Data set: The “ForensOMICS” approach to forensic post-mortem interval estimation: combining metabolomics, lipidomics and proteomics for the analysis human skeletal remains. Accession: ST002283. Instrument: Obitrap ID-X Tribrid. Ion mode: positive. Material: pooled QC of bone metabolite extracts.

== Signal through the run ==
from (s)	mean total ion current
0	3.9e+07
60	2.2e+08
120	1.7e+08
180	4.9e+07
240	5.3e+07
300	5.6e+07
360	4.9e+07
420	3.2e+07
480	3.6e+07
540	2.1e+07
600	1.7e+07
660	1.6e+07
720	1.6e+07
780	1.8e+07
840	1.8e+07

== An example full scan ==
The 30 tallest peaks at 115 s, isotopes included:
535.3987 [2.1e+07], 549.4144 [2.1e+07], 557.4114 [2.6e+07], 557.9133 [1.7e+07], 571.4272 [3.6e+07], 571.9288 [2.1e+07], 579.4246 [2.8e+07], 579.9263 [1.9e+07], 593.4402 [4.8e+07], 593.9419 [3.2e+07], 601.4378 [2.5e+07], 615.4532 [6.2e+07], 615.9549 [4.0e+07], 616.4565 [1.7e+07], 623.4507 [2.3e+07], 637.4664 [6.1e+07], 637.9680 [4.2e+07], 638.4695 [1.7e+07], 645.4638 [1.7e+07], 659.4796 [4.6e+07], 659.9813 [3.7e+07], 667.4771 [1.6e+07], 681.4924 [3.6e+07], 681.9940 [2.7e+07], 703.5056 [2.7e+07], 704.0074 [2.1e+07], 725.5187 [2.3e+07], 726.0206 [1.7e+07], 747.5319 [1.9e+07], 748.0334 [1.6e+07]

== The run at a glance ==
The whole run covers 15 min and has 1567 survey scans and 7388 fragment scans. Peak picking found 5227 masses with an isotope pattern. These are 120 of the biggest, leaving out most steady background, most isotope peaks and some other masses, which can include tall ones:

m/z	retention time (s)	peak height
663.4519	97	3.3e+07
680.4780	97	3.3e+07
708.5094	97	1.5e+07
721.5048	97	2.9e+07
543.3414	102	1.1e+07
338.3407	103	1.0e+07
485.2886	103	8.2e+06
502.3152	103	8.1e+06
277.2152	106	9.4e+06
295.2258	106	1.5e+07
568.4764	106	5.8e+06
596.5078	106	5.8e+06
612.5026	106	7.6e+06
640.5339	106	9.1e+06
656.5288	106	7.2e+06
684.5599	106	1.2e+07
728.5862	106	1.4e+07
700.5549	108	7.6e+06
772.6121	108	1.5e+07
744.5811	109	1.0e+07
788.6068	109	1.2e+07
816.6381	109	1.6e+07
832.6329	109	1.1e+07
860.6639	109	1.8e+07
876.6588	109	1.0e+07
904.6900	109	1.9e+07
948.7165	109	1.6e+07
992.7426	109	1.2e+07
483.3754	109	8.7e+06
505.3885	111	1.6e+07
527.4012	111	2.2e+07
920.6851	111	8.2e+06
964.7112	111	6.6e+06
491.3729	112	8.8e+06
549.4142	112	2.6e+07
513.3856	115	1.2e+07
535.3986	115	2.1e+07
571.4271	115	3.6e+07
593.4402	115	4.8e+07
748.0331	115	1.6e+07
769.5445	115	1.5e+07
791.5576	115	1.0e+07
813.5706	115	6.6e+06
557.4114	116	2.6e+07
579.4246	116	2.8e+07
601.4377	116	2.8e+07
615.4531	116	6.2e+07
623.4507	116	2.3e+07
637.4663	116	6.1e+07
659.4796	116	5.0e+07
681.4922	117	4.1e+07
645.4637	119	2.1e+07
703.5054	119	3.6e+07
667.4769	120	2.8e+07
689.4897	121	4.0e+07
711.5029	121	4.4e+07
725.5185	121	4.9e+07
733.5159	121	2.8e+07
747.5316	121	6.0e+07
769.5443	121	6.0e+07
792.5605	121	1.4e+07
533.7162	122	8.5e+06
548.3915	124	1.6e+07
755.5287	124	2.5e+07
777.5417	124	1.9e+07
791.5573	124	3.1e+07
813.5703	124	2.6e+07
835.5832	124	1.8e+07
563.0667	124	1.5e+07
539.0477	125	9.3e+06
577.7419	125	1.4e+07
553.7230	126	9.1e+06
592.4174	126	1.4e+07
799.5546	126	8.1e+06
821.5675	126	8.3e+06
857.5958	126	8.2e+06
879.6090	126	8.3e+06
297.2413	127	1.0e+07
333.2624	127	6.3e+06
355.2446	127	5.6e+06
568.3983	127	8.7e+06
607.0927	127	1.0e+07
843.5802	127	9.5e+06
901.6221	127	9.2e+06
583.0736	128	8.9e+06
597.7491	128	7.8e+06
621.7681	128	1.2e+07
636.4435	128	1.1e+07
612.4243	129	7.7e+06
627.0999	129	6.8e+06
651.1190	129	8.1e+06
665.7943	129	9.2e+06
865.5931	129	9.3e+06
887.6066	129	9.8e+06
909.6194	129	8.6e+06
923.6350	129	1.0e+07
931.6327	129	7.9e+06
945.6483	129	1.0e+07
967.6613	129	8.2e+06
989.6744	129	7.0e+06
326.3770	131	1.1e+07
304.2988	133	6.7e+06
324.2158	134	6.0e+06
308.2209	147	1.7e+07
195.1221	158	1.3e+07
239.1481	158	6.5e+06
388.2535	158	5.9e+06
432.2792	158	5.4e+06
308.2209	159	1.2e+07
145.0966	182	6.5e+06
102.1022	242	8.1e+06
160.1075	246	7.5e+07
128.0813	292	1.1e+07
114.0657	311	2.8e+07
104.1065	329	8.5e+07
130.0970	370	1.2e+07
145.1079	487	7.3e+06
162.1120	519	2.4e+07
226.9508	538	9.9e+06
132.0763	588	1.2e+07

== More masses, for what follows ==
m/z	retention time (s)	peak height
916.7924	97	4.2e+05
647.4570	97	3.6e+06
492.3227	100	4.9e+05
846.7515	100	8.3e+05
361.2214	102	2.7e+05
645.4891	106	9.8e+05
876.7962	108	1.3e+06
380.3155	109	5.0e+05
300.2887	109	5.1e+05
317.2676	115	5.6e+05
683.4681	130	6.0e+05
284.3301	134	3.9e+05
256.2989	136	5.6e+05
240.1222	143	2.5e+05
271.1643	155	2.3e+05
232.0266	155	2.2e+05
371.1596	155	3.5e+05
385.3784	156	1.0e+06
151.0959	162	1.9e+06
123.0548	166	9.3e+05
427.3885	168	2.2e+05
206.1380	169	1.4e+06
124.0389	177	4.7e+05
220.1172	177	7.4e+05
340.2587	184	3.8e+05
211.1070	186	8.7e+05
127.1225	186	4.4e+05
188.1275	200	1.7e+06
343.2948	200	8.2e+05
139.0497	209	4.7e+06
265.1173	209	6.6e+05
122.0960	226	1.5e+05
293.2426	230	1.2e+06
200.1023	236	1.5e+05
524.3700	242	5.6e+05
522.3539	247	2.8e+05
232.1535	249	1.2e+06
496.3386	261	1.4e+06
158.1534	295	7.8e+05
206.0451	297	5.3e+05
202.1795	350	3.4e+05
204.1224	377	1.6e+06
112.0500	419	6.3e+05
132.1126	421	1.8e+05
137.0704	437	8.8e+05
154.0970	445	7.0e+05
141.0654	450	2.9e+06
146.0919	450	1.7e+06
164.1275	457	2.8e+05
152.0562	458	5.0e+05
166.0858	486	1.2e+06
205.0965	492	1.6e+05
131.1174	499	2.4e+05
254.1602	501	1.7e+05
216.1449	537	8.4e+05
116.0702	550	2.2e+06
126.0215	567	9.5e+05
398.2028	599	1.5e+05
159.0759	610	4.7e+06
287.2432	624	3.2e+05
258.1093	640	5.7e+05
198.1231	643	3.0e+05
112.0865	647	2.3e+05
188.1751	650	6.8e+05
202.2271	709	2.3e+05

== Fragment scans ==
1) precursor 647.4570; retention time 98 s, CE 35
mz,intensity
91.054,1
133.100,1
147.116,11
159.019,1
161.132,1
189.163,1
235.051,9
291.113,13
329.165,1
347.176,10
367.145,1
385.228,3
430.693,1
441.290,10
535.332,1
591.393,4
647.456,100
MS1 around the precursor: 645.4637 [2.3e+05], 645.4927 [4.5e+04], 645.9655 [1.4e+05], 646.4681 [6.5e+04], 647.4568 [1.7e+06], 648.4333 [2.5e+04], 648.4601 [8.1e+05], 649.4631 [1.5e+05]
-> [M+H]+ of C42H63O3P; best candidate, uncertain: Irgafos 168, CC(C)(C)c1ccc(OP(Oc2ccc(C(C)(C)C)cc2C(C)(C)C)Oc2ccc(C(C)(C)C)cc2C(C)(C)C)c(C(C)(C)C)c1. Class: Benzene and substituted derivatives.
Peaks:
  m/z 647.456 precursor
  m/z 591.393 C38H56O3P+ loss of C4H8
  m/z 535.332 C34H48O3P+
  m/z 367.145 C22H24O3P+
  m/z 347.176 C20H28O3P+
  m/z 291.113 C16H20O3P+
  m/z 235.051 C12H12O3P+
  m/z 189.163 C14H21+
  m/z 161.132 C12H17+
  m/z 159.019 C6H8O3P+
  m/z 147.116 C11H15+
  m/z 133.100 C10H13+
  m/z 91.054 C7H7+
Candidates for C42H63O3P [M+H]+, with the chance of each:
  0.62 Irgafos 168, CC(C)(C)c1ccc(OP(Oc2ccc(C(C)(C)C)cc2C(C)(C)C)Oc2ccc(C(C)(C)C)cc2C(C)(C)C)c(C(C)(C)C)c1
  0.04 tris(3,5-ditert-butylphenyl) phosphite, CC(C)(C)c1cc(OP(Oc2cc(C(C)(C)C)cc(C(C)(C)C)c2)Oc2cc(C(C)(C)C)cc(C(C)(C)C)c2)cc(C(C)(C)C)c1
  0.34 something else

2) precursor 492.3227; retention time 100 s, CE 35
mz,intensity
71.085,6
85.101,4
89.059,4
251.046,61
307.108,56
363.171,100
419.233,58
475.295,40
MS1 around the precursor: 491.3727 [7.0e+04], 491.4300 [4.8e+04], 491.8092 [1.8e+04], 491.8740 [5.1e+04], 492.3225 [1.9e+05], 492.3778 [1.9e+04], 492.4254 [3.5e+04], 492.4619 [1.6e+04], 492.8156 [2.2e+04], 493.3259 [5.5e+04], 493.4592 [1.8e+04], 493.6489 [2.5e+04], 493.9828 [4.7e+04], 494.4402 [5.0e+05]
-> [M+NH4]+ of C28H43O4P; best candidate, uncertain: bis(2,4-ditert-butylphenyl) hydrogen phosphate, CC(C)(C)c1ccc(OP(=O)(O)Oc2ccc(C(C)(C)C)cc2C(C)(C)C)c(C(C)(C)C)c1. Class: Organic phosphoric acids and derivatives.
Peaks:
  m/z 475.295 C28H44O4P+ loss of NH3
  m/z 419.233 C24H36O4P+ loss of C4H11N
  m/z 363.171 C20H28O4P+
  m/z 307.108 C16H20O4P+
  m/z 251.046 C12H12O4P+
  m/z 71.085 C5H11+
Candidates for C28H43O4P [M+NH4]+, with the chance of each:
  0.62 bis(2,4-ditert-butylphenyl) hydrogen phosphate, CC(C)(C)c1ccc(OP(=O)(O)Oc2ccc(C(C)(C)C)cc2C(C)(C)C)c(C(C)(C)C)c1
  0.04 bis(2,6-ditert-butylphenyl) hydrogen phosphate, CC(C)(C)c1cccc(C(C)(C)C)c1OP(=O)(O)Oc1c(C(C)(C)C)cccc1C(C)(C)C
  0.03 bis(3,5-ditert-butylphenyl) hydrogen phosphate, CC(C)(C)c1cc(OP(=O)(O)Oc2cc(C(C)(C)C)cc(C(C)(C)C)c2)cc(C(C)(C)C)c1
  0.31 something else

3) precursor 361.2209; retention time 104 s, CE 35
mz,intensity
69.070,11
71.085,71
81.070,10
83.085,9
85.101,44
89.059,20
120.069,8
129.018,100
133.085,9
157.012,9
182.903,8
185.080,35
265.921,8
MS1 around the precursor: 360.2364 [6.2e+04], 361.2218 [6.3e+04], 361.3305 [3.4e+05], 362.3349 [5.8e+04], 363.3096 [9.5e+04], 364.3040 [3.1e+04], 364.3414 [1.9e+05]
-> [M+H]+ of C18H32O7; best candidate, uncertain: Tributyl citrate, CCCCOC(=O)CC(O)(CC(=O)OCCCC)C(=O)OCCCC. Class: Carboxylic acids and derivatives. The spectrum may be mixed.
Peaks:
  m/z 185.080 C9H13O4+
  m/z 157.012 C6H5O5+
  m/z 133.085 C6H13O3+
  m/z 129.018 C5H5O4+
  m/z 89.059 C4H9O2+
  m/z 85.101 C6H13+
  m/z 83.085 C6H11+
  m/z 81.070 C6H9+
  m/z 71.085 C5H11+
  m/z 69.070 C5H9+
Candidates for C18H32O7 [M+H]+, with the chance of each:
  0.64 Tributyl citrate, CCCCOC(=O)CC(O)(CC(=O)OCCCC)C(=O)OCCCC
  0.14 CCCCCCCCOC(=O)CC(O)(CC(=O)OCCCC)C(=O)O
  0.09 2-(2-dodecoxy-2-oxoethyl)-2-hydroxybutanedioic acid, CCCCCCCCCCCCOC(=O)CC(O)(CC(=O)O)C(=O)O
  0.03 tris(2-methylpropyl) 2-hydroxypropane-1,2,3-tricarboxylate, CC(C)COC(=O)CC(O)(CC(=O)OCC(C)C)C(=O)OCC(C)C
  0.10 something else

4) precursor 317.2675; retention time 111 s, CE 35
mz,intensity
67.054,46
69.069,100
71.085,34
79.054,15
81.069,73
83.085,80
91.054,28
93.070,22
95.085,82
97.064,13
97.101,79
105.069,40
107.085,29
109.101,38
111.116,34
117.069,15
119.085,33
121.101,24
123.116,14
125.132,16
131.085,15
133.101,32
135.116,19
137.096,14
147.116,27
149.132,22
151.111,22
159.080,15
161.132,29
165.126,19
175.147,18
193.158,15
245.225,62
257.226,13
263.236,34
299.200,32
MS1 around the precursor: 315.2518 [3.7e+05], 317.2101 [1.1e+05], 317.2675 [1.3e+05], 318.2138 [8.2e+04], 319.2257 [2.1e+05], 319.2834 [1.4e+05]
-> [M+H]+ of C18H36O4; probably 9,10-Dihydroxystearic acid, CCCCCCCCC(O)C(O)CCCCCCCC(=O)O or a near isomer. Class: Fatty Acyls.
Peaks:
  m/z 263.236 C18H31O+ loss of 3 H2O
  m/z 245.225 C18H29+
  m/z 165.126 C11H17O+
  m/z 161.132 C12H17+
  m/z 151.111 C10H15O+
  m/z 149.132 C11H17+
  m/z 147.116 C11H15+
  m/z 137.096 C9H13O+
  m/z 135.116 C10H15+
  m/z 133.101 C10H13+
  m/z 131.085 C10H11+
  m/z 125.132 C9H17+
  m/z 123.116 C9H15+
  m/z 121.101 C9H13+
  m/z 119.085 C9H11+
  m/z 117.069 C9H9+
  m/z 111.116 C8H15+
  m/z 109.101 C8H13+
  m/z 107.085 C8H11+
  m/z 105.069 C8H9+
  m/z 97.101 C7H13+
  m/z 97.064 C6H9O+
  m/z 95.085 C7H11+
  m/z 93.070 C7H9+
  m/z 91.054 C7H7+
  m/z 83.085 C6H11+
  m/z 81.069 C6H9+
  m/z 79.054 C6H7+
  m/z 71.085 C5H11+
  m/z 69.069 C5H9+
  m/z 67.054 C5H7+

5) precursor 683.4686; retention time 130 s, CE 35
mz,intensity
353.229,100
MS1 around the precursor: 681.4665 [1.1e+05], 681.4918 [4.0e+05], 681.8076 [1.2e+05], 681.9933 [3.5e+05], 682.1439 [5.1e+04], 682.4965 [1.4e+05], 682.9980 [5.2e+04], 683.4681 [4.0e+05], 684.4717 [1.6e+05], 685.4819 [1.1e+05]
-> Tentatively the lipid FA 18:1;O3 (C18H34O5, [2M+Na]+). Another ion of the same compound would help confirm this.
Peaks:
  m/z 353.229 C18H34NaO5+

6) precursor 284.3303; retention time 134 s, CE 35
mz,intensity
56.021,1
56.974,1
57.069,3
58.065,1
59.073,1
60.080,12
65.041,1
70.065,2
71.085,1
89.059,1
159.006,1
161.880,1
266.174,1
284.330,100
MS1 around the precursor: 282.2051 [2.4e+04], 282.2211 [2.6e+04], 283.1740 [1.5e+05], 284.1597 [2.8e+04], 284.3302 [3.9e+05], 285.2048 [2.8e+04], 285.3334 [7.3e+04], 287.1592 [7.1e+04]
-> Tentatively cetrimonium, CCCCCCCCCCCCCCCC[N+](C)(C)C or a related isomer (C19H42N, [M]+). Class: Organonitrogen compounds.
Peaks:
  m/z 284.330 precursor
  m/z 71.085 C5H11+
  m/z 60.080 C3H10N+
  m/z 58.065 C3H8N+
  m/z 57.069 C4H9+

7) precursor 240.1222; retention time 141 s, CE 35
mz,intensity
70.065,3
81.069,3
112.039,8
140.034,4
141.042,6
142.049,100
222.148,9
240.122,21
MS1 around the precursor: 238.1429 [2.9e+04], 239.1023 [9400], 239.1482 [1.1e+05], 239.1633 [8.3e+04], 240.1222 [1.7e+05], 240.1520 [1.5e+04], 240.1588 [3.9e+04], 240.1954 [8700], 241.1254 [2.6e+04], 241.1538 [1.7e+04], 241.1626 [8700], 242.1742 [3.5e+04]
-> Putatively Dihydroisoflavipucine (C12H17NO4, [M+H]+): [nH]1c(C)cc2c(c1=O)OC(C(O)CC(C)C)O2. (Organoheterocyclic compounds > Pyridines and derivatives).
Peaks:
  m/z 240.122 precursor
  m/z 142.049 C6H8NO3+ loss of C6H10O
  m/z 140.034 C6H6NO3+
  m/z 112.039 C5H6NO2+
  m/z 81.069 C6H9+

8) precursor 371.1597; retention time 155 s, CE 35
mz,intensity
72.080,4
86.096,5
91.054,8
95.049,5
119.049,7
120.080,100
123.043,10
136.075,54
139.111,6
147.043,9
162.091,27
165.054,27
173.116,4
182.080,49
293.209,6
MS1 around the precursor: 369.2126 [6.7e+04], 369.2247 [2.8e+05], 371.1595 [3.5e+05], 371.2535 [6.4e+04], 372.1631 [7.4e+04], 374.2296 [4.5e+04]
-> Tentatively CC(=O)NC(Cc1ccccc1)C(=O)NC(Cc1ccc(O)cc1)C(=O)O or a related isomer (C20H22N2O5, [M+H]+). Class: Carboxylic acids and derivatives.
Peaks:
  m/z 182.080 C9H12NO3+
  m/z 173.116 C9H17O3+
  m/z 165.054 C9H9O3+
  m/z 162.091 C10H12NO+
  m/z 147.043 C9H7O2+
  m/z 139.111 C9H15O+
  m/z 136.075 C8H10NO+
  m/z 123.043 C7H7O2+
  m/z 120.080 C8H10N+
  m/z 119.049 C8H7O+
  m/z 95.049 C6H7O+
  m/z 91.054 C7H7+
  m/z 86.096 C5H12N+

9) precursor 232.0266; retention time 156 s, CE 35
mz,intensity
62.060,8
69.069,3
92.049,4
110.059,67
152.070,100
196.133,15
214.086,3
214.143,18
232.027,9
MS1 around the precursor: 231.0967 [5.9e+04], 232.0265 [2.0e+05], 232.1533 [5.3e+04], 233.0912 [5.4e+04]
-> Likely Paracetamol sulfate, CC(=O)Nc1ccc(OS(=O)(=O)O)cc1 (C8H9NO5S, [M+H]+). Class: Organic sulfuric acids and derivatives.
Peaks:
  m/z 232.027 precursor
  m/z 152.070 C8H10NO2+ (piece *Oc1ccc(NC(C)=O)cc1)
  m/z 110.059 C6H8NO+
  m/z 92.049 C6H6N+
Candidates for C8H9NO5S [M+H]+, with the chance of each:
  0.73 Paracetamol sulfate, CC(=O)Nc1ccc(OS(=O)(=O)O)cc1
  0.27 something else

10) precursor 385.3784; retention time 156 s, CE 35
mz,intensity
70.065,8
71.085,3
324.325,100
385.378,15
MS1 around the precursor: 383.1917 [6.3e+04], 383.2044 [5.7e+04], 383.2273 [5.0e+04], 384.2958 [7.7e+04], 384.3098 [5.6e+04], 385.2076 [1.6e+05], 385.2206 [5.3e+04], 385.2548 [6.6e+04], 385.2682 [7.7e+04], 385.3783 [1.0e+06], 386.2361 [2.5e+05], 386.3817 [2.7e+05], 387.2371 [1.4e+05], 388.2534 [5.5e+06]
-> Tentatively N,N-dimethyl-3-(octadecanoylamino)propan-1-amine oxide, CCCCCCCCCCCCCCCCCC(=O)NCCC[N+](C)(C)[O-] or a related isomer (C23H48N2O2, [M+H]+). Class: Fatty Acyls.
Peaks:
  m/z 385.378 precursor
  m/z 324.325 C21H42NO+ loss of C2H7NO
  m/z 70.065 C4H8N+

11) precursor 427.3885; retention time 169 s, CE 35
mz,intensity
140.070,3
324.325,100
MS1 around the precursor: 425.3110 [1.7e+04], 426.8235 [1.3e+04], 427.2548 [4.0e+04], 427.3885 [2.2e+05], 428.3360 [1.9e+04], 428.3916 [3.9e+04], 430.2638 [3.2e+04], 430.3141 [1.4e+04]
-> Tentatively carboxymethyl-dimethyl-[3-(octadecanoylamino)propyl]azanium, CCCCCCCCCCCCCCCCCC(=O)NCCC[N+](C)(C)CC(=O)[O-] or a related isomer (C25H50N2O3, [M+H]+). Class: Carboxylic acids and derivatives.
Peaks:
  m/z 324.325 C21H42NO+

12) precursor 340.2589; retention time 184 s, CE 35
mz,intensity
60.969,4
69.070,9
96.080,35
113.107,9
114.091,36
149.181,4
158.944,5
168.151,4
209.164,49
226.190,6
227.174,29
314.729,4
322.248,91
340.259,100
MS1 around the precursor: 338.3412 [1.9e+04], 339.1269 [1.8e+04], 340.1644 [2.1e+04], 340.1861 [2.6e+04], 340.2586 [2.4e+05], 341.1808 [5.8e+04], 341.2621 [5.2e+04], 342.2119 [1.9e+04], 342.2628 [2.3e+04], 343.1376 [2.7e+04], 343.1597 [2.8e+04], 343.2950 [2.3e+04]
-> Likely O=C1CCCCCNC(=O)CCCCCNC(=O)CCCCCN1 (C18H33N3O3, [M+H]+). Class: Lactams.
Peaks:
  m/z 340.259 precursor
  m/z 322.248 C18H32N3O2+ loss of H2O
  m/z 227.174 C12H23N2O2+
  m/z 226.190 C12H24N3O+
  m/z 209.164 C12H21N2O+
  m/z 114.091 C6H12NO+
  m/z 113.107 C6H13N2+
  m/z 96.080 C6H10N+
  m/z 69.070 C5H9+
Candidates for C18H33N3O3 [M+H]+, with the chance of each:
  0.75 O=C1CCCCCNC(=O)CCCCCNC(=O)CCCCCN1
  0.25 something else

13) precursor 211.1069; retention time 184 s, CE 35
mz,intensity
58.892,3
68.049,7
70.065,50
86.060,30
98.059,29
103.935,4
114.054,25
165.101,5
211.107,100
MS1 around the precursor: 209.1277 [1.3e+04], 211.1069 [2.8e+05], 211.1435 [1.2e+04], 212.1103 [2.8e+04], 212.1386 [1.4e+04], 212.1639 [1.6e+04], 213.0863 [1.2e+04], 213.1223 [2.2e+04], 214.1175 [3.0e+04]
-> Tentatively Cyclic-Pro-hyp, O=C1C2CC(O)CN2C(=O)C2CCCN12 or a related isomer (C10H14N2O3, [M+H]+). Class: Carboxylic acids and derivatives.
Peaks:
  m/z 211.107 precursor
  m/z 165.101 C9H13N2O+ loss of CH2O2
  m/z 114.054 C5H8NO2+ loss of C5H7NO
  m/z 98.059 C5H8NO+
  m/z 86.060 C4H8NO+
  m/z 70.065 C4H8N+
  m/z 68.049 C4H6N+

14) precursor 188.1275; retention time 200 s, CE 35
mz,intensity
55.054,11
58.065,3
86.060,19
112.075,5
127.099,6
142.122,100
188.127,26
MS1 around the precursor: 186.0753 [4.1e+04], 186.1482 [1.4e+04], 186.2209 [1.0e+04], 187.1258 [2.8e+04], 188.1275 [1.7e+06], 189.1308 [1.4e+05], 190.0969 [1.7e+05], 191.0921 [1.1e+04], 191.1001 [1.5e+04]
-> [M+H]+ of C9H17NO3; probably 4-methyl-2-(2-oxopropylamino)pentanoic acid, CC(=O)CNC(CC(C)C)C(=O)O or a near isomer. Class: Carboxylic acids and derivatives.
Peaks:
  m/z 188.127 precursor
  m/z 142.122 C8H16NO+ loss of CH2O2
  m/z 112.075 C6H10NO+ loss of C3H8O2
  m/z 86.060 C4H8NO+
  m/z 55.054 C4H7+

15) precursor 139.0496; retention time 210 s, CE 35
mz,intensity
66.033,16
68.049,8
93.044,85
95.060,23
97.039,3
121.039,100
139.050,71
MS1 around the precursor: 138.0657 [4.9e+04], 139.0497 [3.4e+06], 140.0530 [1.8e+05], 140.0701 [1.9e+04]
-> C6H6N2O2, seen as [M+H]+. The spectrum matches Urocanic acid, O=C(O)C=Cc1cnc[nH]1 (MSI level 2). (Organoheterocyclic compounds > Azoles).
Peaks:
  m/z 139.050 precursor
  m/z 121.039 C6H5N2O+ loss of H2O
  m/z 97.039 C4H5N2O+ loss of C2H2O
  m/z 95.060 C5H7N2+ loss of CO2
  m/z 93.044 C5H5N2+ loss of CH2O2
  m/z 68.049 C4H6N+ loss of C2HNO2
  m/z 66.033 C4H4N+ loss of C2H3NO2

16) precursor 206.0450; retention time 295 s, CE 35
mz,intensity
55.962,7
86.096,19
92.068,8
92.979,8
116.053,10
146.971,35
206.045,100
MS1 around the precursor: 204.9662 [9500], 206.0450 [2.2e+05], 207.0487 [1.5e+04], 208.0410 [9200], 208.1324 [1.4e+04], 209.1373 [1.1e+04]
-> Likely choline sulfate, C[N+](C)(C)CCOS(=O)(=O)[O-] (C5H13NO4S, [M+Na]+). Class: Organic sulfuric acids and derivatives.
Peaks:
  m/z 206.045 precursor
  m/z 146.971 C2H4NaO4S+ loss of C3H9N
  m/z 86.096 C5H12N+
Candidates for C5H13NO4S [M+Na]+, with the chance of each:
  0.78 choline sulfate, C[N+](C)(C)CCOS(=O)(=O)[O-]
  0.22 something else

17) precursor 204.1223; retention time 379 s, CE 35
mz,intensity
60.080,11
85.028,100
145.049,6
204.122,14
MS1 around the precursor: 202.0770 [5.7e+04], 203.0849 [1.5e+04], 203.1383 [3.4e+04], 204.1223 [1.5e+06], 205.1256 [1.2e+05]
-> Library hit: Acetylcarnitine; C9H17NO4; [M+H]+; CC(=O)OC(CC(=O)[O-])C[N+](C)(C)C. In shorthand, CAR 2:0. A positional isomer or stereoisomer could give the same spectrum. Compound class: Fatty Acyls.
Peaks:
  m/z 204.122 precursor
  m/z 145.049 C6H9O4+ loss of C3H9N
  m/z 85.028 C4H5O2+ acylcarnitine marker
  m/z 60.080 C3H10N+ protonated trimethylamine

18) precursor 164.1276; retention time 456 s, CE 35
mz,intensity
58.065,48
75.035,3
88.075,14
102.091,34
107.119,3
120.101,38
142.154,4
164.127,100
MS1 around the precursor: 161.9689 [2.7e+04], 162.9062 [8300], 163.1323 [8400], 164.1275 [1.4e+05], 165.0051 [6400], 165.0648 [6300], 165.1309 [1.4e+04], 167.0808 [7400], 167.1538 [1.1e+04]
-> Likely tris(2-hydroxyethyl)-methylazanium, C[N+](CCO)(CCO)CCO (C7H18NO3, [M]+). Class: Organonitrogen compounds.
Peaks:
  m/z 164.127 precursor
  m/z 120.101 C5H14NO2+ loss of C2H4O
  m/z 102.091 C5H12NO+ loss of C2H6O2
  m/z 88.075 C4H10NO+ loss of C3H8O2
  m/z 58.065 C3H8N+
Candidates for C7H18NO3 [M]+, with the chance of each:
  0.75 tris(2-hydroxyethyl)-methylazanium, C[N+](CCO)(CCO)CCO
  0.25 something else

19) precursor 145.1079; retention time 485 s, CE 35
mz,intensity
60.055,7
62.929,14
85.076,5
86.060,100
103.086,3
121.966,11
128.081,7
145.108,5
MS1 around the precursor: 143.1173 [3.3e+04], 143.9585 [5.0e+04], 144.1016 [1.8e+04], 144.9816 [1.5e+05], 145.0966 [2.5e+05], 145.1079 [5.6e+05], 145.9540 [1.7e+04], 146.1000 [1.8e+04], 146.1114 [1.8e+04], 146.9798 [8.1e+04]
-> Likely 4-guanidinobutanamide, NC(=O)CCCN=C(N)N (C5H12N4O, [M+H]+). Class: Carboxylic acids and derivatives.
Peaks:
  m/z 145.108 precursor
  m/z 128.081 C5H10N3O+ loss of NH3
  m/z 86.060 C4H8NO+ (piece *CCCC(N)=O)
  m/z 85.076 C4H9N2+ loss of CH4N2O
Candidates for C5H12N4O [M+H]+, with the chance of each:
  0.82 4-guanidinobutanamide, NC(=O)CCCN=C(N)N
  0.04 4-(hydrazinylmethylideneamino)butanamide, NN=CNCCCC(N)=O
  0.14 something else

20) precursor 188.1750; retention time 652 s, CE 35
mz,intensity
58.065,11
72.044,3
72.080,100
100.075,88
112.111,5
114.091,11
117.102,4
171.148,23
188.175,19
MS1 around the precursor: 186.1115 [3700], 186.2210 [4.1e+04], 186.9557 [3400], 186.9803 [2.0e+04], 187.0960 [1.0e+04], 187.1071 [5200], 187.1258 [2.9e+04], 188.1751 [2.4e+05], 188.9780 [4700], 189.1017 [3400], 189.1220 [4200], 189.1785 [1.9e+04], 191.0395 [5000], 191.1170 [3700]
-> Neutral formula C9H21N3O ([M+H]+); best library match N1-Acetylspermidine, SMILES CC(=O)NCCCNCCCCN. Class: Organic acids and derivatives > Carboximidic acids and derivatives.
Peaks:
  m/z 188.175 precursor
  m/z 171.148 C9H19N2O+ loss of NH3
  m/z 117.102 C5H13N2O+ (piece *NCCCNC(C)=O)
  m/z 114.091 C6H12NO+ loss of C3H10N2
  m/z 112.111 C7H14N+ loss of C2H8N2O
  m/z 100.075 C5H10NO+ (piece *CCCNC(C)=O)
  m/z 72.080 C4H10N+ (piece *CCCCN)
  m/z 72.044 C3H6NO+
  m/z 58.065 C3H8N+

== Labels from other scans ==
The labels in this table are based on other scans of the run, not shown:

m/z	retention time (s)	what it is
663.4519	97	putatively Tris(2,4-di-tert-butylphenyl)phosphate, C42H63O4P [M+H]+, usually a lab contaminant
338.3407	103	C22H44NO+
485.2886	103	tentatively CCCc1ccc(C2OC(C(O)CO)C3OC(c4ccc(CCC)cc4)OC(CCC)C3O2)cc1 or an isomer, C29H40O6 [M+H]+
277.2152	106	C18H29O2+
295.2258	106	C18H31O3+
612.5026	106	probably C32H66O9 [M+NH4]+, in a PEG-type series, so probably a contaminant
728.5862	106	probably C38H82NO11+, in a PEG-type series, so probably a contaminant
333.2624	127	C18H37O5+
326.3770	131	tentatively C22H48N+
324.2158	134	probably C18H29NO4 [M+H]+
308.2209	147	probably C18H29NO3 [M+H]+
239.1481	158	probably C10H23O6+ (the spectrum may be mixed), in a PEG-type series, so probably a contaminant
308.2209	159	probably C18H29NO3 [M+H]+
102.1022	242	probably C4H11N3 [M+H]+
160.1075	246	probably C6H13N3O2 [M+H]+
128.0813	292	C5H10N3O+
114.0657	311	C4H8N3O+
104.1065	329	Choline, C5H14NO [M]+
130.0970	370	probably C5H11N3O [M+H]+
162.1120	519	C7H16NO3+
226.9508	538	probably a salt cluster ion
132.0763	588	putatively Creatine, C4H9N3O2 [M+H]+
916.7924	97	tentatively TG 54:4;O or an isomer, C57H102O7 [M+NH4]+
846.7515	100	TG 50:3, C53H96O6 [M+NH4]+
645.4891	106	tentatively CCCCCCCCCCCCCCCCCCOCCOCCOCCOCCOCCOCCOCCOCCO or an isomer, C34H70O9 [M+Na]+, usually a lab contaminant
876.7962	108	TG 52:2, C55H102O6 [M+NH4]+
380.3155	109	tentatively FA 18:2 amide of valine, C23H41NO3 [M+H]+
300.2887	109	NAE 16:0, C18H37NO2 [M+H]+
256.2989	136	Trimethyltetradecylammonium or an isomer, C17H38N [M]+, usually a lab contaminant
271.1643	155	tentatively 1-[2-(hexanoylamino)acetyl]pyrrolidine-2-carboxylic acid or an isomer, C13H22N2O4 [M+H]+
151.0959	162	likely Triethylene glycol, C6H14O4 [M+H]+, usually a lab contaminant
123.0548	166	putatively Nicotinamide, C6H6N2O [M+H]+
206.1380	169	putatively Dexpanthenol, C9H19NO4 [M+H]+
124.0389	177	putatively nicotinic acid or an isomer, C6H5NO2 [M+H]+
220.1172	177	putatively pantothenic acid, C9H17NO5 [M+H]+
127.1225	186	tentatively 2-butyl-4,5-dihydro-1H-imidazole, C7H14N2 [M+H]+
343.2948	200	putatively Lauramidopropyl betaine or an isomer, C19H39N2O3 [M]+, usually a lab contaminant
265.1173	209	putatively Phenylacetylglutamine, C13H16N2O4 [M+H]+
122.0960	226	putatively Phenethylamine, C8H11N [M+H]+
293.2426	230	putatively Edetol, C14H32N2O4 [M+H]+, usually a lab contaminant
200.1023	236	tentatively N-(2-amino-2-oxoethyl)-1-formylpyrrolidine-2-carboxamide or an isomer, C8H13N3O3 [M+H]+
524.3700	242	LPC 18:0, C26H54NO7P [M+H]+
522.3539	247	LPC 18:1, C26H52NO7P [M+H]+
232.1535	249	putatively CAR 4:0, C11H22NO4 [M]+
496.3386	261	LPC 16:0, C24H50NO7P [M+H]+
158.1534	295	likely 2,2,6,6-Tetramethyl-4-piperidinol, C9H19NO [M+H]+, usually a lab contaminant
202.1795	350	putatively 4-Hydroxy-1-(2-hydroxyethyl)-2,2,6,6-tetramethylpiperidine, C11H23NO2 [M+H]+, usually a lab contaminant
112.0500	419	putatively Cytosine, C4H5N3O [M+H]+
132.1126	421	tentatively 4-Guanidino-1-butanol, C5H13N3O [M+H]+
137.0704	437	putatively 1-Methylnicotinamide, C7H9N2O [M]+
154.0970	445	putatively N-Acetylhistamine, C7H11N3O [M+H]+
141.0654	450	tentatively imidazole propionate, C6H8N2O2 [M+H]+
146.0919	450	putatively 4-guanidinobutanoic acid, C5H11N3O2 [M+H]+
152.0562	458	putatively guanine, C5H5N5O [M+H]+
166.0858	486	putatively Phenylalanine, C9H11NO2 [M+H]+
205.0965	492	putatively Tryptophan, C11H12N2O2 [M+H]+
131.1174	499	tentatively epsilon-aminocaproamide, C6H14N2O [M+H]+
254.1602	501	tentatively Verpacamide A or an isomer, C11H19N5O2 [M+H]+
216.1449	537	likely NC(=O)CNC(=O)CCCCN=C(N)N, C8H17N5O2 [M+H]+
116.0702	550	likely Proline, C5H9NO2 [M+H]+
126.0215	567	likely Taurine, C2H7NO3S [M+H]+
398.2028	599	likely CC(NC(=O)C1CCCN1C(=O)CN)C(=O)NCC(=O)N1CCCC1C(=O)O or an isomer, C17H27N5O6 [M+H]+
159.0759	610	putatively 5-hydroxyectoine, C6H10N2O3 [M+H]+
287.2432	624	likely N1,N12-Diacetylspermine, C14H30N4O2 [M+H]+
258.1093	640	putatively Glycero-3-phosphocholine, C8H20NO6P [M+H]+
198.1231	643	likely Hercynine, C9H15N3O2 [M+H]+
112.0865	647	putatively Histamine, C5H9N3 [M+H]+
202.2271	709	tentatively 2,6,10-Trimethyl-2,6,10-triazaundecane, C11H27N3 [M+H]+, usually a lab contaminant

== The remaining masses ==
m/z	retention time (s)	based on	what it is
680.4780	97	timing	probably [M+NH4]+ of the molecule that gives 663.4519 (putatively Tris(2,4-di-tert-butylphenyl)phosphate), usually a lab contaminant
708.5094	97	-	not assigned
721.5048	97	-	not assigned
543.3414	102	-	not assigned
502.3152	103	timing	probably [M+NH4]+ of the molecule that gives 485.2886 (C29H40O6)
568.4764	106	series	probably a PEG-type polymer or detergent, in a series with steps of C2H4O
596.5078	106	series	probably a PEG-type polymer or detergent, in a series with steps of C2H4O
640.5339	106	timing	probably [M+NH4]+ of the molecule that gives 645.4891 (tentatively CCCCCCCCCCCCCCCCCCOCCOCCOCCOCCOCCOCCOCCOCCO or an isomer), usually a lab contaminant
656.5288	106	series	probably a PEG-type polymer or detergent, in a series with steps of C2H4O
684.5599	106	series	probably a PEG-type polymer or detergent, in a series with steps of C2H4O
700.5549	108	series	probably a PEG-type polymer or detergent, in a series with steps of C2H4O
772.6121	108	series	probably a PEG-type polymer or detergent, in a series with steps of C2H4O
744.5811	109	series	probably a PEG-type polymer or detergent, in a series with steps of C2H4O
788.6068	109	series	probably a PEG-type polymer or detergent, in a series with steps of C2H4O
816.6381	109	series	probably a PEG-type polymer or detergent, in a series with steps of C2H4O
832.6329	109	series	probably a PEG-type polymer or detergent, in a series with steps of C2H4O
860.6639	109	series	probably a PEG-type polymer or detergent, in a series with steps of C2H4O
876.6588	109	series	probably a PEG-type polymer or detergent, in a series with steps of C2H4O
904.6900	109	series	probably a PEG-type polymer or detergent, in a series with steps of C2H4O
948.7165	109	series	probably a PEG-type polymer or detergent, in a series with steps of C2H4O
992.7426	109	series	probably a PEG-type polymer or detergent, in a series with steps of C2H4O
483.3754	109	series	probably a PEG-type polymer or detergent, in a series with steps of C2H4O
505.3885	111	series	probably a PEG-type polymer or detergent, in a series with steps of C2H4O
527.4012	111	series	probably a PEG-type polymer or detergent, in a series with steps of C2H4O
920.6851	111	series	probably a PEG-type polymer or detergent, in a series with steps of C2H4O
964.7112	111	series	probably a PEG-type polymer or detergent, in a series with steps of C2H4O
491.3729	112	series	probably a PEG-type polymer or detergent, in a series with steps of C2H4O
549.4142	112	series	probably a PEG-type polymer or detergent, in a series with steps of C2H4O
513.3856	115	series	probably a PEG-type polymer or detergent, in a series with steps of C2H4O
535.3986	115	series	probably a PEG-type polymer or detergent, in a series with steps of C2H4O
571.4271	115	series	probably a PEG-type polymer or detergent, in a series with steps of C2H4O
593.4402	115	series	probably a PEG-type polymer or detergent, in a series with steps of C2H4O
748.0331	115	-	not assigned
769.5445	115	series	probably a PEG-type polymer or detergent, in a series with steps of C2H4O
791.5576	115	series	probably a PEG-type polymer or detergent, in a series with steps of C2H4O
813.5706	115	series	probably a PEG-type polymer or detergent, in a series with steps of C2H4O
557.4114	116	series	probably a PEG-type polymer or detergent, in a series with steps of C2H4O
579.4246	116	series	probably a PEG-type polymer or detergent, in a series with steps of C2H4O
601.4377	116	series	probably a PEG-type polymer or detergent, in a series with steps of C2H4O
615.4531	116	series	probably a PEG-type polymer or detergent, in a series with steps of C2H4O
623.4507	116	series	probably a PEG-type polymer or detergent, in a series with steps of C2H4O
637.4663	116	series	probably a PEG-type polymer or detergent, in a series with steps of C2H4O
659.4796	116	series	probably a PEG-type polymer or detergent, in a series with steps of C2H4O
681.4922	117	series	probably a PEG-type polymer or detergent, in a series with steps of C2H4O
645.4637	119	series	probably a PEG-type polymer or detergent, in a series with steps of C2H4O
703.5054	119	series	probably a PEG-type polymer or detergent, in a series with steps of C2H4O
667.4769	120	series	probably a PEG-type polymer or detergent, in a series with steps of C2H4O
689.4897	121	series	probably a PEG-type polymer or detergent, in a series with steps of C2H4O
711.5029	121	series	probably a PEG-type polymer or detergent, in a series with steps of C2H4O
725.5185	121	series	probably a PEG-type polymer or detergent, in a series with steps of C2H4O
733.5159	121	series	probably a PEG-type polymer or detergent, in a series with steps of C2H4O
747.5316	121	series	probably a PEG-type polymer or detergent, in a series with steps of C2H4O
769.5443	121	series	probably a PEG-type polymer or detergent, in a series with steps of C2H4O
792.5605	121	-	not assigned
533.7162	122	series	probably a PEG-type polymer or detergent, in a series with steps of C2H4O
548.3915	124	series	probably a PEG-type polymer or detergent, in a series with steps of C2H4O
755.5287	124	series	probably a PEG-type polymer or detergent, in a series with steps of C2H4O
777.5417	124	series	probably a PEG-type polymer or detergent, in a series with steps of C2H4O
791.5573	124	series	probably a PEG-type polymer or detergent, in a series with steps of C2H4O
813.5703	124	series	probably a PEG-type polymer or detergent, in a series with steps of C2H4O
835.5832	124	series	probably a PEG-type polymer or detergent, in a series with steps of C2H4O
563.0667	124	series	probably a PEG-type polymer or detergent, in a series with steps of C2H4O
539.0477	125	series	probably a PEG-type polymer or detergent, in a series with steps of C2H4O
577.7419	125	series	probably a PEG-type polymer or detergent, in a series with steps of C2H4O
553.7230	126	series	probably a PEG-type polymer or detergent, in a series with steps of C2H4O
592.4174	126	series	probably a PEG-type polymer or detergent, in a series with steps of C2H4O
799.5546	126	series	probably a PEG-type polymer or detergent, in a series with steps of C2H4O
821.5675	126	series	probably a PEG-type polymer or detergent, in a series with steps of C2H4O
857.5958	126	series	probably a PEG-type polymer or detergent, in a series with steps of C2H4O
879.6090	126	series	probably a PEG-type polymer or detergent, in a series with steps of C2H4O
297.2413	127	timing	probably [M+H-2H2O]+ of the molecule that gives 333.2624 (C18H36O5)
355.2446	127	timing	probably [M+Na]+ of the molecule that gives 333.2624 (C18H36O5)
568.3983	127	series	probably a PEG-type polymer or detergent, in a series with steps of C2H4O
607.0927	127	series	probably a PEG-type polymer or detergent, in a series with steps of C2H4O
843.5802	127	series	probably a PEG-type polymer or detergent, in a series with steps of C2H4O
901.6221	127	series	probably a PEG-type polymer or detergent, in a series with steps of C2H4O
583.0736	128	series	probably a PEG-type polymer or detergent, in a series with steps of C2H4O
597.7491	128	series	probably a PEG-type polymer or detergent, in a series with steps of C2H4O
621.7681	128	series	probably a PEG-type polymer or detergent, in a series with steps of C2H4O
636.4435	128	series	probably a PEG-type polymer or detergent, in a series with steps of C2H4O
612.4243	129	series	probably a PEG-type polymer or detergent, in a series with steps of C2H4O
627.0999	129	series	probably a PEG-type polymer or detergent, in a series with steps of C2H4O
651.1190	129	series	probably a PEG-type polymer or detergent, in a series with steps of C2H4O
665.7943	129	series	probably a PEG-type polymer or detergent, in a series with steps of C2H4O
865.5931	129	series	probably a PEG-type polymer or detergent, in a series with steps of C2H4O
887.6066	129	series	probably a PEG-type polymer or detergent, in a series with steps of C2H4O
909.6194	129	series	probably a PEG-type polymer or detergent, in a series with steps of C2H4O
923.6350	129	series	probably a PEG-type polymer or detergent, in a series with steps of C2H4O
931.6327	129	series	probably a PEG-type polymer or detergent, in a series with steps of C2H4O
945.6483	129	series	probably a PEG-type polymer or detergent, in a series with steps of C2H4O
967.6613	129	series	probably a PEG-type polymer or detergent, in a series with steps of C2H4O
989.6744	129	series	probably a PEG-type polymer or detergent, in a series with steps of C2H4O
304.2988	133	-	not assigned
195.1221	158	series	probably a PEG-type polymer or detergent, in a series with steps of C2H4O
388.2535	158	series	probably a PEG-type polymer or detergent, in a series with steps of C2H4O
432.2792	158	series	probably a PEG-type polymer or detergent, in a series with steps of C2H4O
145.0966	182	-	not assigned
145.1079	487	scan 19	likely 4-guanidinobutanamide, C5H12N4O [M+H]+
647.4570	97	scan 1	tentatively Irgafos 168, C42H63O3P [M+H]+, usually a lab contaminant
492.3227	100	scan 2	tentatively bis(2,4-ditert-butylphenyl) hydrogen phosphate, C28H43O4P [M+NH4]+, usually a lab contaminant
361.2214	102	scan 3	tentatively Tributyl citrate, C18H32O7 [M+H]+ (the spectrum may be mixed), usually a lab contaminant
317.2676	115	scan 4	likely 9,10-Dihydroxystearic acid or an isomer, C18H36O4 [M+H]+
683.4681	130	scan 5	tentatively FA 18:1;O3, C18H34O5 [2M+Na]+
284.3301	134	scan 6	tentatively cetrimonium or an isomer, C19H42N [M]+, usually a lab contaminant
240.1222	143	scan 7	putatively Dihydroisoflavipucine, C12H17NO4 [M+H]+
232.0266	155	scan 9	likely Paracetamol sulfate, C8H9NO5S [M+H]+
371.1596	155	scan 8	tentatively CC(=O)NC(Cc1ccccc1)C(=O)NC(Cc1ccc(O)cc1)C(=O)O or an isomer, C20H22N2O5 [M+H]+
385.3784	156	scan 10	tentatively N,N-dimethyl-3-(octadecanoylamino)propan-1-amine oxide or an isomer, C23H48N2O2 [M+H]+, usually a lab contaminant
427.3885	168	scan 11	tentatively carboxymethyl-dimethyl-[3-(octadecanoylamino)propyl]azanium or an isomer, C25H50N2O3 [M+H]+, usually a lab contaminant
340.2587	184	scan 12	likely O=C1CCCCCNC(=O)CCCCCNC(=O)CCCCCN1, C18H33N3O3 [M+H]+, usually a lab contaminant
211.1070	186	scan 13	tentatively Cyclic-Pro-hyp or an isomer, C10H14N2O3 [M+H]+
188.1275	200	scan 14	likely 4-methyl-2-(2-oxopropylamino)pentanoic acid or an isomer, C9H17NO3 [M+H]+
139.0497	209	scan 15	putatively Urocanic acid, C6H6N2O2 [M+H]+
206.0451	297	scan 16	likely choline sulfate, C5H13NO4S [M+Na]+
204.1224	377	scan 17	putatively Acetylcarnitine, C9H17NO4 [M+H]+
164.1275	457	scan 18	likely tris(2-hydroxyethyl)-methylazanium, C7H18NO3 [M]+, usually a lab contaminant
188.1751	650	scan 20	putatively N1-Acetylspermidine, C9H21N3O [M+H]+

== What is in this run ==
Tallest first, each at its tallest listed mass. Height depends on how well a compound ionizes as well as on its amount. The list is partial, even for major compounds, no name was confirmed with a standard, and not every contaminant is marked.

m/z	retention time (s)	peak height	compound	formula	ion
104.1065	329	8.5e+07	Choline	C5H14NO	[M]+
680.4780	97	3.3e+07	putatively Tris(2,4-di-tert-butylphenyl)phosphate, usually a lab contaminant	C42H63O4P	probably [M+NH4]+
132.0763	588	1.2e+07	putatively Creatine	C4H9N3O2	[M+H]+
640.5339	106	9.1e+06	tentatively CCCCCCCCCCCCCCCCCCOCCOCCOCCOCCOCCOCCOCCOCCO or an isomer, usually a lab contaminant	C34H70O9	probably [M+NH4]+
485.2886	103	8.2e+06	tentatively CCCc1ccc(C2OC(C(O)CO)C3OC(c4ccc(CCC)cc4)OC(CCC)C3O2)cc1 or an isomer	C29H40O6	[M+H]+
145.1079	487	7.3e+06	likely 4-guanidinobutanamide	C5H12N4O	[M+H]+
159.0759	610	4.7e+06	putatively 5-hydroxyectoine	C6H10N2O3	[M+H]+
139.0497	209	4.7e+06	putatively Urocanic acid	C6H6N2O2	[M+H]+
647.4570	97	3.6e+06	tentatively Irgafos 168, usually a lab contaminant	C42H63O3P	[M+H]+
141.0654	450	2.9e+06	tentatively imidazole propionate	C6H8N2O2	[M+H]+
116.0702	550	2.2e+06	likely Proline	C5H9NO2	[M+H]+
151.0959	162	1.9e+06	likely Triethylene glycol, usually a lab contaminant	C6H14O4	[M+H]+
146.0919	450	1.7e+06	putatively 4-guanidinobutanoic acid	C5H11N3O2	[M+H]+
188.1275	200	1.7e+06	likely 4-methyl-2-(2-oxopropylamino)pentanoic acid or an isomer	C9H17NO3	[M+H]+
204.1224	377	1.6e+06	putatively Acetylcarnitine	C9H17NO4	[M+H]+
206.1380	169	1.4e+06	putatively Dexpanthenol	C9H19NO4	[M+H]+
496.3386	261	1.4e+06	LPC 16:0	C24H50NO7P	[M+H]+
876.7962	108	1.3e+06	TG 52:2	C55H102O6	[M+NH4]+
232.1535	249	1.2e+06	putatively CAR 4:0	C11H22NO4	[M]+
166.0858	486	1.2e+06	putatively Phenylalanine	C9H11NO2	[M+H]+
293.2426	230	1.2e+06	putatively Edetol, usually a lab contaminant	C14H32N2O4	[M+H]+
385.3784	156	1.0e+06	tentatively N,N-dimethyl-3-(octadecanoylamino)propan-1-amine oxide or an isomer, usually a lab contaminant	C23H48N2O2	[M+H]+
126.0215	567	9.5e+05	likely Taurine	C2H7NO3S	[M+H]+
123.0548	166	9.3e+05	putatively Nicotinamide	C6H6N2O	[M+H]+
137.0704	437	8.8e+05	putatively 1-Methylnicotinamide	C7H9N2O	[M]+
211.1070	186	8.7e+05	tentatively Cyclic-Pro-hyp or an isomer	C10H14N2O3	[M+H]+
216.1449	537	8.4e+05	likely NC(=O)CNC(=O)CCCCN=C(N)N	C8H17N5O2	[M+H]+
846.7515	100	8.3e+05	TG 50:3	C53H96O6	[M+NH4]+
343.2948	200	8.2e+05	putatively Lauramidopropyl betaine or an isomer, usually a lab contaminant	C19H39N2O3	[M]+
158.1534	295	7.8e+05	likely 2,2,6,6-Tetramethyl-4-piperidinol, usually a lab contaminant	C9H19NO	[M+H]+
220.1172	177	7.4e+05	putatively pantothenic acid	C9H17NO5	[M+H]+
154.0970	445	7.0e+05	putatively N-Acetylhistamine	C7H11N3O	[M+H]+
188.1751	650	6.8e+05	putatively N1-Acetylspermidine	C9H21N3O	[M+H]+
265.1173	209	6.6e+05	putatively Phenylacetylglutamine	C13H16N2O4	[M+H]+
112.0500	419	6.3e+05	putatively Cytosine	C4H5N3O	[M+H]+
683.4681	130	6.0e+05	tentatively FA 18:1;O3	C18H34O5	[2M+Na]+
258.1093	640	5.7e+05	putatively Glycero-3-phosphocholine	C8H20NO6P	[M+H]+
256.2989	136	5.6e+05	Trimethyltetradecylammonium or an isomer, usually a lab contaminant	C17H38N	[M]+
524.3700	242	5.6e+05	LPC 18:0	C26H54NO7P	[M+H]+
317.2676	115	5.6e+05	likely 9,10-Dihydroxystearic acid or an isomer	C18H36O4	[M+H]+
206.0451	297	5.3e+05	likely choline sulfate	C5H13NO4S	[M+Na]+
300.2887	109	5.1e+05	NAE 16:0	C18H37NO2	[M+H]+
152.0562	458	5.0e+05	putatively guanine	C5H5N5O	[M+H]+
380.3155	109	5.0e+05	tentatively FA 18:2 amide of valine	C23H41NO3	[M+H]+
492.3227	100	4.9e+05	tentatively bis(2,4-ditert-butylphenyl) hydrogen phosphate, usually a lab contaminant	C28H43O4P	[M+NH4]+
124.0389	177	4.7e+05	putatively nicotinic acid or an isomer	C6H5NO2	[M+H]+
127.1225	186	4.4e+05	tentatively 2-butyl-4,5-dihydro-1H-imidazole	C7H14N2	[M+H]+
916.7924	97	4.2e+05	tentatively TG 54:4;O or an isomer	C57H102O7	[M+NH4]+
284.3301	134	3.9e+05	tentatively cetrimonium or an isomer, usually a lab contaminant	C19H42N	[M]+
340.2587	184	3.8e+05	likely O=C1CCCCCNC(=O)CCCCCNC(=O)CCCCCN1, usually a lab contaminant	C18H33N3O3	[M+H]+
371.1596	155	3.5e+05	tentatively CC(=O)NC(Cc1ccccc1)C(=O)NC(Cc1ccc(O)cc1)C(=O)O or an isomer	C20H22N2O5	[M+H]+
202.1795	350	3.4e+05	putatively 4-Hydroxy-1-(2-hydroxyethyl)-2,2,6,6-tetramethylpiperidine, usually a lab contaminant	C11H23NO2	[M+H]+
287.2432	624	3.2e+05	likely N1,N12-Diacetylspermine	C14H30N4O2	[M+H]+
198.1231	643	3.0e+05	likely Hercynine	C9H15N3O2	[M+H]+
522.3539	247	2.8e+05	LPC 18:1	C26H52NO7P	[M+H]+
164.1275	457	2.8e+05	likely tris(2-hydroxyethyl)-methylazanium, usually a lab contaminant	C7H18NO3	[M]+
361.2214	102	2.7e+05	tentatively Tributyl citrate (the spectrum may be mixed), usually a lab contaminant	C18H32O7	[M+H]+
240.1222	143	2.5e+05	putatively Dihydroisoflavipucine	C12H17NO4	[M+H]+
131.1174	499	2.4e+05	tentatively epsilon-aminocaproamide	C6H14N2O	[M+H]+
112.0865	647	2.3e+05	putatively Histamine	C5H9N3	[M+H]+
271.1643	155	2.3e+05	tentatively 1-[2-(hexanoylamino)acetyl]pyrrolidine-2-carboxylic acid or an isomer	C13H22N2O4	[M+H]+
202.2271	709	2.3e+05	tentatively 2,6,10-Trimethyl-2,6,10-triazaundecane, usually a lab contaminant	C11H27N3	[M+H]+
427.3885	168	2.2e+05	tentatively carboxymethyl-dimethyl-[3-(octadecanoylamino)propyl]azanium or an isomer, usually a lab contaminant	C25H50N2O3	[M+H]+
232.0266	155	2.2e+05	likely Paracetamol sulfate	C8H9NO5S	[M+H]+
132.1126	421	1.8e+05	tentatively 4-Guanidino-1-butanol	C5H13N3O	[M+H]+
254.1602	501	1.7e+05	tentatively Verpacamide A or an isomer	C11H19N5O2	[M+H]+
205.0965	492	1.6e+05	putatively Tryptophan	C11H12N2O2	[M+H]+
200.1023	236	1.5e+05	tentatively N-(2-amino-2-oxoethyl)-1-formylpyrrolidine-2-carboxamide or an isomer	C8H13N3O3	[M+H]+
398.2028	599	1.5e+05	likely CC(NC(=O)C1CCCN1C(=O)CN)C(=O)NCC(=O)N1CCCC1C(=O)O or an isomer	C17H27N5O6	[M+H]+
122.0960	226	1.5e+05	putatively Phenethylamine	C8H11N	[M+H]+